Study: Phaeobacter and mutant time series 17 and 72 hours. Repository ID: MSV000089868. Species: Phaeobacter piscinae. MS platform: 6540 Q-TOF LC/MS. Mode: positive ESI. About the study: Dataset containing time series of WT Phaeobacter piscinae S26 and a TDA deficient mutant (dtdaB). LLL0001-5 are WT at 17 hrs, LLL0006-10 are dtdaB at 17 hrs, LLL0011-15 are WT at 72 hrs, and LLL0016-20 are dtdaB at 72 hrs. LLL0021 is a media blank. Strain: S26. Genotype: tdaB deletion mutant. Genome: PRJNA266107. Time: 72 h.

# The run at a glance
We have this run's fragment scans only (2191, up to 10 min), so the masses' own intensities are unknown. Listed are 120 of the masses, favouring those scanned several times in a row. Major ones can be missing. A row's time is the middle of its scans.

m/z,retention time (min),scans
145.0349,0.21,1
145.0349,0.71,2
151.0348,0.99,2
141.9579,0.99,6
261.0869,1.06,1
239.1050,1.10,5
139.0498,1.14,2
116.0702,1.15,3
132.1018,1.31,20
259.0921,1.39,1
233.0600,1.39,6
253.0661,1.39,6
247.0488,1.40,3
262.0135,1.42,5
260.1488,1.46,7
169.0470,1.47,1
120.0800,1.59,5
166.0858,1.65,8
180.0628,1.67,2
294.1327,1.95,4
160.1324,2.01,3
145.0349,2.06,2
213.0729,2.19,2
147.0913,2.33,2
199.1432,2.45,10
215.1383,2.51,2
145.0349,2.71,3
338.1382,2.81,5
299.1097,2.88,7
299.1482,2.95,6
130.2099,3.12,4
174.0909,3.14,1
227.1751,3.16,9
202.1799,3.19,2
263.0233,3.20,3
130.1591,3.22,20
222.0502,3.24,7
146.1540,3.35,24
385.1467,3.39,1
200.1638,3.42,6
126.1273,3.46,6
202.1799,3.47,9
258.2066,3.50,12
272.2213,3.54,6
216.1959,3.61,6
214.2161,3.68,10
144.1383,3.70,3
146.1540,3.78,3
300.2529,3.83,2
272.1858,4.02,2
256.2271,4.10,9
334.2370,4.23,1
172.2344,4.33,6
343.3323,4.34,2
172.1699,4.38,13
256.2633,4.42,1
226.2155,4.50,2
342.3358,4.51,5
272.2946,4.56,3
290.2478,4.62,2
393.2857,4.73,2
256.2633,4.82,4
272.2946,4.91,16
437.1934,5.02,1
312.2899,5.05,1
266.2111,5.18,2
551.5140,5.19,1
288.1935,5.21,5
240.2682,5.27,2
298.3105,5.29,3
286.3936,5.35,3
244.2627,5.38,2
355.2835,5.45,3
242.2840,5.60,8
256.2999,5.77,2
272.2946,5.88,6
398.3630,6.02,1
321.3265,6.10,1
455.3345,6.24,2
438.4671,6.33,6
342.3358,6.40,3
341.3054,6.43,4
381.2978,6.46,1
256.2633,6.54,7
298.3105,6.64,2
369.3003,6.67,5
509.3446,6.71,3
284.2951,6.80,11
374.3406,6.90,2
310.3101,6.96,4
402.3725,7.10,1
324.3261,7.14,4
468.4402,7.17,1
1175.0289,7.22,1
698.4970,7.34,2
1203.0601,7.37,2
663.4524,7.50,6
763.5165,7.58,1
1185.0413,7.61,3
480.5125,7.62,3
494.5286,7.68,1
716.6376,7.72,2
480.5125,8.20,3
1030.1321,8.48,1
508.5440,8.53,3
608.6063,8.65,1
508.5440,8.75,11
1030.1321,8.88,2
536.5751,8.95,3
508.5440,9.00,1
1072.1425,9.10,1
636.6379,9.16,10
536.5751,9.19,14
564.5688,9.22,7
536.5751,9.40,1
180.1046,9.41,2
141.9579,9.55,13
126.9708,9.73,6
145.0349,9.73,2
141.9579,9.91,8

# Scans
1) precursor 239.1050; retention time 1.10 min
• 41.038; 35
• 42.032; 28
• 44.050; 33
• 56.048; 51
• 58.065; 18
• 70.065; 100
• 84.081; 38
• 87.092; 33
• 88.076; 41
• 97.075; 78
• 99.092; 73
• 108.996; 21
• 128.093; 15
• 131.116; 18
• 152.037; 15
Level 3: C8H18N2O4S | [M+H]+ | 4-(2-Hydroxyethyl)-1-piperazineethanesulfonic acid or isomer | O=S(=O)([O-])CCN1CC[NH+](CCO)CC1. (Organoheterocyclic compounds / Diazinanes).
Fragment ions:
  41.038: C3H5+
  44.050: C2H6N+
  58.065: C3H8N+
  70.065: C4H8N+
  84.081: C5H10N+
  87.092: C4H11N2+
  88.076: C4H10NO+
  97.075: C5H9N2+
  99.092: C5H11N2+
  108.996: C2H5O3S+
  152.037: C4H10NO3S+ loss of C4H9NO

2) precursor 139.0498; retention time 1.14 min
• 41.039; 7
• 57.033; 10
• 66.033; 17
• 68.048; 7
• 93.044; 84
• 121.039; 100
[M+H]+ of Urocanic acid (C6H6N2O2); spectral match. O=C(O)C=Cc1c[nH]cn1.
Fragment ions:
  66.033: C4H4N+ loss of C2H3NO2
  93.044: C5H5N2+ loss of CH2O2
  121.039: C6H5N2O+ loss of H2O

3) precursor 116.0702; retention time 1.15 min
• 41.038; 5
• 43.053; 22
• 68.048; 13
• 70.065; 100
Level 2: Proline | C5H9NO2 | [M+H]+ | O=C(O)C1CCCN1. Compound class: Carboxylic acids and derivatives.
Fragment ions:
  41.038: C3H5+ loss of C2H5NO2
  43.053: C3H7+ loss of C2H3NO2
  70.065: C4H8N+ pyrrolinium (proline/pyrrolidine immonium)

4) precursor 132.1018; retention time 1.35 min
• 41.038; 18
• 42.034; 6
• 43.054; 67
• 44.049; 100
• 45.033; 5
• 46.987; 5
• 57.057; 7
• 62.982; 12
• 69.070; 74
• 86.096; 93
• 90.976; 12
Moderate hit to Leucine, CC(C)CC(N)C(=O)O; C6H13NO2 as [M+H]+. The formula is firmer than the structure. Ambiguous: Isoleucine (CCC(C)C(N)C(=O)O) fits too.
Fragment ions:
  41.038: C3H5+ loss of C3H9NO2
  43.054: C3H7+ loss of C3H7NO2
  44.049: C2H6N+ loss of C4H8O2
  69.070: C5H9+ loss of CH5NO2
  86.096: C5H12N+ loss of CH2O2

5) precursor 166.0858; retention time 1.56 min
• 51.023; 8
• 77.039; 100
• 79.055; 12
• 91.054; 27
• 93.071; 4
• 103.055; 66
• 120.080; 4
Phenylalanine, C9H11NO2, [M+H]+, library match (level 2). SMILES c1ccccc1CC(N)C(=O)O.
Fragment ions:
  51.023: C4H3+
  77.039: C6H5+ phenyl
  79.055: C6H7+ (piece *c1ccccc1)
  91.054: C7H7+ benzyl/tropylium
  93.071: C7H9+ (piece *Cc1ccccc1)
  103.055: C8H7+ loss of CH5NO2
  120.080: C8H10N+ phenylalanine immonium

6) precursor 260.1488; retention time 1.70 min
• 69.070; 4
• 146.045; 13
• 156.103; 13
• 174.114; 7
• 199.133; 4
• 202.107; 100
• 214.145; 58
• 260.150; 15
Likely formula C12H21NO5 ([M+H]+, ion C12H22NO5+). (p = 0.97). Class: Carboxylic acids and derivatives.
Fragment ions:
  69.070: C5H9+
  146.045: C5H8NO4+
  156.103: C8H14NO2+
  199.133: C11H19O3+ loss of CH3NO2
  202.107: C9H16NO4+ loss of C3H6O
  214.145: C11H20NO3+ loss of CH2O2
  260.150: precursor

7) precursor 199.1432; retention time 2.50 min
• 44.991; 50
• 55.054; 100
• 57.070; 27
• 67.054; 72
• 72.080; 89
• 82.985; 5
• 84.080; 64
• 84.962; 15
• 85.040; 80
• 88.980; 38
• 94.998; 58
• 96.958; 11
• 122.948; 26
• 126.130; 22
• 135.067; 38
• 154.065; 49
Likely formula C10H18N2O2 ([M+H]+, ion C10H19N2O2+). (p = 0.94).
Fragment ions:
  55.054: C4H7+
  57.070: C4H9+
  67.054: C5H7+
  72.080: C4H10N+
  84.080: C5H10N+
  85.040: C3H5N2O+
  135.067: C8H9NO+•

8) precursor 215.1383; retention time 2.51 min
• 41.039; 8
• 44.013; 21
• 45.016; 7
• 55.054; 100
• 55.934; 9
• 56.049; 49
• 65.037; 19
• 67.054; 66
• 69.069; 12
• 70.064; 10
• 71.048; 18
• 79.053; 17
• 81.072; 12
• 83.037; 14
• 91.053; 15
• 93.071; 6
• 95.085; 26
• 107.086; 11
Level 3: C10H18N2O3 | [M+H]+ | Dethiobiotin or isomer | O=C1NC(C)C(CCCCCC(=O)O)N1. Compound class: Lipids and lipid-like molecules > Fatty Acyls.
Fragment ions:
  41.039: C3H5+
  44.013: CH2NO+
  55.054: C4H7+
  56.049: C3H6N+
  67.054: C5H7+
  69.069: C5H9+
  70.064: C4H8N+
  71.048: C4H7O+
  91.053: C7H7+
  93.071: C7H9+
  95.085: C7H11+
  107.086: C8H11+

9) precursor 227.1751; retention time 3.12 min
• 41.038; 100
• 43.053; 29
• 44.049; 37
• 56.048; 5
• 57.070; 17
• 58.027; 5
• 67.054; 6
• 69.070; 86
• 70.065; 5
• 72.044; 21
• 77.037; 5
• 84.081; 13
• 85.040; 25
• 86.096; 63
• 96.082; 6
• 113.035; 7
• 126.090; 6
Likely formula C12H22N2O2 ([M+H]+, ion C12H23N2O2+). (p = 0.98). Class: Carboxylic acids and derivatives.
Ranked candidates for C12H22N2O2 [M+H]+:
  Cyclo(L-leucyl-leucyl), CC(C)CC1NC(=O)C(CC(C)C)NC1=O 0.15
  Cyclo-(Leu-Ile), CCC(C)C1N=C(O)C(CC(C)C)N=C1O 0.10
  something else 0.75
Fragment ions:
  41.038: C3H5+
  43.053: C3H7+
  44.049: C2H6N+
  57.070: C4H9+
  67.054: C5H7+
  69.070: C5H9+
  70.065: C4H8N+
  72.044: C3H6NO+
  84.081: C5H10N+
  85.040: C3H5N2O+
  86.096: C5H12N+
  113.035: C4H5N2O2+
  126.090: C7H12NO+

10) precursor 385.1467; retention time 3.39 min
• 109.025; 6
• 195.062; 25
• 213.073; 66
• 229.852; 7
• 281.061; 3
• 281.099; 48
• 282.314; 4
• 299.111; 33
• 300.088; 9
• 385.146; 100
[M+Na]+ of C16H26O9, probably CC(O)CC(=O)OC(C)CC(=O)OC(C)CC(=O)OC(C)CC(=O)O. (p = 0.77). Class: Carboxylic acids and derivatives.
Ranked candidates for C16H26O9 [M+Na]+:
  CC(O)CC(=O)OC(C)CC(=O)OC(C)CC(=O)OC(C)CC(=O)O 0.77
  something else 0.23
Fragment ions:
  109.025: C4H6NaO2+
  195.062: C8H12NaO4+
  213.073: C8H14NaO5+
  281.061: C11H14NaO7+
  281.099: C12H18NaO6+
  385.146: precursor

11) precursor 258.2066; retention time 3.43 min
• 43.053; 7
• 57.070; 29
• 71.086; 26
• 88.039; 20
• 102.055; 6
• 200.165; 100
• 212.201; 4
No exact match. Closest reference: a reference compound, CCCCCCCCNC(COC(C)=O)C(=O)O ([M+H]+ 260.1856), shifted by -1.9793 (+CH2 -O). Ion C14H28NO3+, neutral C14H27NO3. Treat the relationship as a lead only.
Fragment ions:
  57.070: C4H9+
  71.086: C5H11+
  88.039: C3H6NO2+
  102.055: C4H8NO2+
  200.165: C11H22NO2+ loss of C3H6O
  212.201: C13H26NO+ loss of CH2O2

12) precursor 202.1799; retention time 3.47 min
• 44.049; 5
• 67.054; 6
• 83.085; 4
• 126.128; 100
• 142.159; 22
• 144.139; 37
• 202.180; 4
Likely formula C11H23NO2 ([M+H]+, ion C11H24NO2+). (p = 0.97).
Fragment ions:
  44.049: C2H6N+
  67.054: C5H7+
  83.085: C6H11+
  126.128: C8H16N+ loss of C3H8O2
  142.159: C9H20N+ loss of C2H4O2
  144.139: C8H18NO+ loss of C3H6O
  202.180: precursor

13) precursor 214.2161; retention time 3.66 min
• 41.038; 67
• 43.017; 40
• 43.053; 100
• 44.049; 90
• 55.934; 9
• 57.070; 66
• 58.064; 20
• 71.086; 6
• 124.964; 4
Likely formula C13H27NO ([M+H]+, ion C13H28NO+). (p = 0.88).
Ranked candidates for C13H27NO [M+H]+:
  4-(octylamino)pentan-2-one, CCCCCCCCNC(C)CC(C)=O 0.33
  something else 0.67
Fragment ions:
  41.038: C3H5+
  43.017: C2H3O+
  43.053: C3H7+
  44.049: C2H6N+
  57.070: C4H9+
  58.064: C3H8N+
  71.086: C5H11+

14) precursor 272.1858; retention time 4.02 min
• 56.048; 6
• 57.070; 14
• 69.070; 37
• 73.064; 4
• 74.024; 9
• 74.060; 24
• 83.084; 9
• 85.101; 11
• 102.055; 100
Level 3: C14H25NO4 | [M+H]+ | 3-hydroxy-C10-homoserine lactone or isomer | CCCCCCCC(O)CC(=O)NC1CCOC1=O. Compound class: Organic acids and derivatives / Carboxylic acids and derivatives.
Fragment ions:
  57.070: C4H9+
  69.070: C5H9+
  74.024: C2H4NO2+
  74.060: C3H8NO+
  83.084: C6H11+
  102.055: C4H8NO2+

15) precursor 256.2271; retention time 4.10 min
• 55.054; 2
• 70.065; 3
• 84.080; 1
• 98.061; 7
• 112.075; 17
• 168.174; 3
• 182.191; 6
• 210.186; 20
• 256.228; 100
Likely formula C15H29NO2 ([M+H]+, ion C15H30NO2+). (p = 0.99).
Ranked candidates for C15H29NO2 [M+H]+:
  CCCCCCCCNC(=CC(=O)OCC)CC (in silico) 0.07
  CCCCCCCCNC(C)=C(C)C(=O)OCC (in silico) 0.03
  something else 0.90
Fragment ions:
  55.054: C4H7+
  70.065: C4H8N+
  84.080: C5H10N+
  98.061: C5H8NO+
  112.075: C6H10NO+
  168.174: C11H22N+ loss of C4H8O2
  182.191: C12H24N+ loss of C3H6O2
  210.186: C13H24NO+ loss of C2H6O
  256.228: precursor

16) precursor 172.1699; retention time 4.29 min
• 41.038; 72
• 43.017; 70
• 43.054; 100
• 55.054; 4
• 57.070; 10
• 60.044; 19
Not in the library, but it fragments like N-Octyl-2-pyrrolidone (CCCCCCCCN1CCCC1=O) offset by -26.0157 = -C2H2. That gives C10H21NO ([M+H]+). Most simply C2H2 fewer, position undetermined. The link is tentative.
Fragment ions:
  41.038: C3H5+
  43.017: C2H3O+
  43.054: C3H7+
  55.054: C4H7+
  57.070: C4H9+
  60.044: C2H6NO+

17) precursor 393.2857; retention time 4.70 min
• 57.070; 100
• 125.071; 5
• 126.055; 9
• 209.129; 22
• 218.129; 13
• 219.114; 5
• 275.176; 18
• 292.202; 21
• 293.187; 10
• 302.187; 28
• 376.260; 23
[M+NH4]+ of C21H33N3O3, probably CC(C)(C)C(=O)Nc1cc(NC(=O)C(C)(C)C)cc(NC(=O)C(C)(C)C)c1. (p = 0.71).
Ranked candidates for C21H33N3O3 [M+NH4]+:
  CC(C)(C)C(=O)Nc1cc(NC(=O)C(C)(C)C)cc(NC(=O)C(C)(C)C)c1 0.71
  CC(C)(C)C(=O)Nc1cccc(NC(=O)C(C)(C)C)c1NC(=O)C(C)(C)C 0.04
  something else 0.25
Fragment ions:
  57.070: C4H9+ (piece *C(C)(C)C)
  125.071: C6H9N2O+
  126.055: C6H8NO2+
  209.129: C11H17N2O2+
  218.129: C12H16N3O+
  219.114: C12H15N2O2+
  275.176: C16H23N2O2+ (piece *c1cc(NC(=O)C(C)(C)C)cc(NC(=O)C(C)(C)C)c1)
  292.202: C16H26N3O2+ (piece *Nc1cc(NC(=O)C(C)(C)C)cc(NC(=O)C(C)(C)C)c1)
  293.187: C16H25N2O3+
  302.187: C19H26O3+•
  376.260: C21H34N3O3+ loss of NH3

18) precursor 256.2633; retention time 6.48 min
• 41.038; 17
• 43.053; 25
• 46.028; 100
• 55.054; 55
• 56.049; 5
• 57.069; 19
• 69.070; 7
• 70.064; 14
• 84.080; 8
Likely formula C16H33NO ([M+H]+, ion C16H34NO+). (p = 0.96).
Ranked candidates for C16H33NO [M+H]+:
  N-hexadecylidenehydroxylamine, CCCCCCCCCCCCCCCC=NO 0.06
  N-pentadecylmethanimine oxide, C=[N+]([O-])CCCCCCCCCCCCCCC 0.05
  something else 0.89
Fragment ions:
  41.038: C3H5+
  43.053: C3H7+
  46.028: CH4NO+
  55.054: C4H7+
  56.049: C3H6N+
  57.069: C4H9+
  69.070: C5H9+
  70.064: C4H8N+
  84.080: C5H10N+

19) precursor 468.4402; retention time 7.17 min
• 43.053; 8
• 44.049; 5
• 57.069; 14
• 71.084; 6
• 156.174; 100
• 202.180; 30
Tentatively 2-(octadecanoylamino)undecanoic acid, CCCCCCCCCCCCCCCCCC(=O)NC(CCCCCCCCC)C(=O)O or a related isomer (C29H57NO3, [M+H]+). (p = 0.56).
Fragment ions:
  44.049: C2H6N+
  57.069: C4H9+
  156.174: C10H22N+
  202.180: C11H24NO2+

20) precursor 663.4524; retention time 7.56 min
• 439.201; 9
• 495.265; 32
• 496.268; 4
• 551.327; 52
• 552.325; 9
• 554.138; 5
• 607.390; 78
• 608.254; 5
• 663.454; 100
Tentative: Tris(2,4-di-tert-butylphenyl)phosphate (C42H63O4P, [M+H]+), CC(C)(C)c1ccc(OP(=O)(Oc2ccc(C(C)(C)C)cc2C(C)(C)C)Oc2ccc(C(C)(C)C)cc2C(C)(C)C)c(C(C)(C)C)c1, or a close isomer. Belongs to Organic phosphoric acids and derivatives.
Fragment ions:
  439.201: C26H32O4P+
  495.265: C30H40O4P+
  551.327: C34H48O4P+
  607.390: C38H56O4P+ loss of C4H8
  663.454: precursor

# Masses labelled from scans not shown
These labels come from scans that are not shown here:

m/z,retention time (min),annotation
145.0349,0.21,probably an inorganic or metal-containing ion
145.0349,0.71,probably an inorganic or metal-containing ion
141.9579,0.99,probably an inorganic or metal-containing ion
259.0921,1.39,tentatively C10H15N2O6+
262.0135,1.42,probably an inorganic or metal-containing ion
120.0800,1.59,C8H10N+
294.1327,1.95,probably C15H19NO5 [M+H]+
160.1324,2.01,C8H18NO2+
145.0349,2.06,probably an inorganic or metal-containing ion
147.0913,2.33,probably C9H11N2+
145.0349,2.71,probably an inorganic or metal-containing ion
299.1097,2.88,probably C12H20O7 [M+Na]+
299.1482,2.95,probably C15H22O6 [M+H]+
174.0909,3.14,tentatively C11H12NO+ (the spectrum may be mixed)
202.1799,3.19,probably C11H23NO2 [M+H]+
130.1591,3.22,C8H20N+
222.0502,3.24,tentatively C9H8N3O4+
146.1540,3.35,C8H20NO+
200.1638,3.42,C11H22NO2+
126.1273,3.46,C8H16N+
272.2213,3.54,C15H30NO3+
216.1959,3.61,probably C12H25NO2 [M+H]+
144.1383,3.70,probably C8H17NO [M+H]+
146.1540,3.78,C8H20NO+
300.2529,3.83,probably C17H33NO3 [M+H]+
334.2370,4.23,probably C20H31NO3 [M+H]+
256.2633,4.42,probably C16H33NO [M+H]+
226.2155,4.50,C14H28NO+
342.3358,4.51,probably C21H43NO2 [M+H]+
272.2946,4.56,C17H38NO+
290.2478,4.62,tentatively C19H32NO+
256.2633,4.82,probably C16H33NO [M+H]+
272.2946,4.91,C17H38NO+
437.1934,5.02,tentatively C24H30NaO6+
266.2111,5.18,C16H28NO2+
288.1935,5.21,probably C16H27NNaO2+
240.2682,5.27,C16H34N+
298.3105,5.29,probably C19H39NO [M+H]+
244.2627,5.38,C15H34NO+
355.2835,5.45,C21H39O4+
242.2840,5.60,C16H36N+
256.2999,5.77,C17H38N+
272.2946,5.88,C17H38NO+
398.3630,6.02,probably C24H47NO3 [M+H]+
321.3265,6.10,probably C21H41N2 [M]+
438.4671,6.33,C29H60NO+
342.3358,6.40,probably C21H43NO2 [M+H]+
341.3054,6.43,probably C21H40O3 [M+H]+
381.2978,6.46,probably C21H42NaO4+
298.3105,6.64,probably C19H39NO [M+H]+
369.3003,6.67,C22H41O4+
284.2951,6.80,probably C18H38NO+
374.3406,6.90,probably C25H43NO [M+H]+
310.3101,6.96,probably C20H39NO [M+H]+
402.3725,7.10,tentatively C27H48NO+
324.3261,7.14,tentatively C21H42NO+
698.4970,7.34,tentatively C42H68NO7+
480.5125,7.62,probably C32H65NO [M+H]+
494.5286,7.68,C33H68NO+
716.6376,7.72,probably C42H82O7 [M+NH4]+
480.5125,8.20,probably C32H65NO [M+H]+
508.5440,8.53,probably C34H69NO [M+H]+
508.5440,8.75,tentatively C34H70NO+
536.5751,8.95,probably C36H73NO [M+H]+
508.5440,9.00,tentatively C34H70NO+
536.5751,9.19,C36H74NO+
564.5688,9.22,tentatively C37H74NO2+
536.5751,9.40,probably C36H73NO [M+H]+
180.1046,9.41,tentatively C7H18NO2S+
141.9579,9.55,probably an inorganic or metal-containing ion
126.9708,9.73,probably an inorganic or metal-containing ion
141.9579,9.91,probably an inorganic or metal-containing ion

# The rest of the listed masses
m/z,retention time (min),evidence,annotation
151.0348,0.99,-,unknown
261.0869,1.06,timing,"probably [M+Na]+ of the molecule that gives 239.1050 (C8H18N2O4S), usually a lab contaminant"
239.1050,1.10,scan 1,"tentatively 4-(2-Hydroxyethyl)-1-piperazineethanesulfonic acid or an isomer, C8H18N2O4S [M+H]+, usually a lab contaminant"
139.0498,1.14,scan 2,"putatively Urocanic acid, C6H6N2O2 [M+H]+"
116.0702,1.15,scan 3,"putatively Proline, C5H9NO2 [M+H]+"
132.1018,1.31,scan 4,"tentatively Leucine or an isomer, C6H13NO2 [M+H]+"
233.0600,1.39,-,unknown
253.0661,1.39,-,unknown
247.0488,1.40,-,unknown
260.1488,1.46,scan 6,probably C12H21NO5 [M+H]+
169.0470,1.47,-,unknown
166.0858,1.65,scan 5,"putatively Phenylalanine, C9H11NO2 [M+H]+"
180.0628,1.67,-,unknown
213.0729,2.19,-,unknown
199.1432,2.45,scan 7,probably C10H18N2O2 [M+H]+
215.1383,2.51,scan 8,"tentatively Dethiobiotin or an isomer, C10H18N2O3 [M+H]+"
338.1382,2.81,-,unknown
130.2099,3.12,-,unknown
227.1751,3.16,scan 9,probably C12H22N2O2 [M+H]+
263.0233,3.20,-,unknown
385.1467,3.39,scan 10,"likely CC(O)CC(=O)OC(C)CC(=O)OC(C)CC(=O)OC(C)CC(=O)O, C16H26O9 [M+Na]+"
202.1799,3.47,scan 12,probably C11H23NO2 [M+H]+
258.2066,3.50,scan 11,probably C14H27NO3 [M+H]+
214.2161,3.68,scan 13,probably C13H27NO [M+H]+
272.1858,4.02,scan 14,"tentatively 3-hydroxy-C10-homoserine lactone or an isomer, C14H25NO4 [M+H]+"
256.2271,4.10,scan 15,probably C15H29NO2 [M+H]+
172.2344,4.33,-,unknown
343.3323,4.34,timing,probably [2M+H]+ of the molecule that gives 172.1699 (C10H21NO)
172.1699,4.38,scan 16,probably C10H21NO [M+H]+
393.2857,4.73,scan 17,"likely CC(C)(C)C(=O)Nc1cc(NC(=O)C(C)(C)C)cc(NC(=O)C(C)(C)C)c1, C21H33N3O3 [M+NH4]+, usually a lab contaminant"
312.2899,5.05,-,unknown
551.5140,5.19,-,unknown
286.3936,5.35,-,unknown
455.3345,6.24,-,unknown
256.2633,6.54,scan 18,probably C16H33NO [M+H]+
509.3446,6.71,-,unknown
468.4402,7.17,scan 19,"tentatively 2-(octadecanoylamino)undecanoic acid or an isomer, C29H57NO3 [M+H]+"
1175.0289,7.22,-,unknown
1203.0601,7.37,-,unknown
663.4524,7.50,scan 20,"tentatively Tris(2,4-di-tert-butylphenyl)phosphate or an isomer, C42H63O4P [M+H]+, usually a lab contaminant"
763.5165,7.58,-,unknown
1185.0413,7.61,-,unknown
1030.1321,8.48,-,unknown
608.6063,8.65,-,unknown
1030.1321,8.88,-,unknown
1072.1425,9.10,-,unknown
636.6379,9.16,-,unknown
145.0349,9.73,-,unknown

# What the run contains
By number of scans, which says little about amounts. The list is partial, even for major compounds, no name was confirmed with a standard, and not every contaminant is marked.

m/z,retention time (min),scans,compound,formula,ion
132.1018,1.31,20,tentatively Leucine or an isomer,C6H13NO2,[M+H]+
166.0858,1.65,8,putatively Phenylalanine,C9H11NO2,[M+H]+
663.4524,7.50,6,"tentatively Tris(2,4-di-tert-butylphenyl)phosphate or an isomer, usually a lab contaminant",C42H63O4P,[M+H]+
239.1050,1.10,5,"tentatively 4-(2-Hydroxyethyl)-1-piperazineethanesulfonic acid or an isomer, usually a lab contaminant",C8H18N2O4S,[M+H]+
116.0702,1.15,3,putatively Proline,C5H9NO2,[M+H]+
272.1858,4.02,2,tentatively 3-hydroxy-C10-homoserine lactone or an isomer,C14H25NO4,[M+H]+
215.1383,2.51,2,tentatively Dethiobiotin or an isomer,C10H18N2O3,[M+H]+
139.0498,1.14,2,putatively Urocanic acid,C6H6N2O2,[M+H]+
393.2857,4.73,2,"likely CC(C)(C)C(=O)Nc1cc(NC(=O)C(C)(C)C)cc(NC(=O)C(C)(C)C)c1, usually a lab contaminant",C21H33N3O3,[M+NH4]+
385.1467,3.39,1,likely CC(O)CC(=O)OC(C)CC(=O)OC(C)CC(=O)OC(C)CC(=O)O,C16H26O9,[M+Na]+
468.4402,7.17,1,tentatively 2-(octadecanoylamino)undecanoic acid or an isomer,C29H57NO3,[M+H]+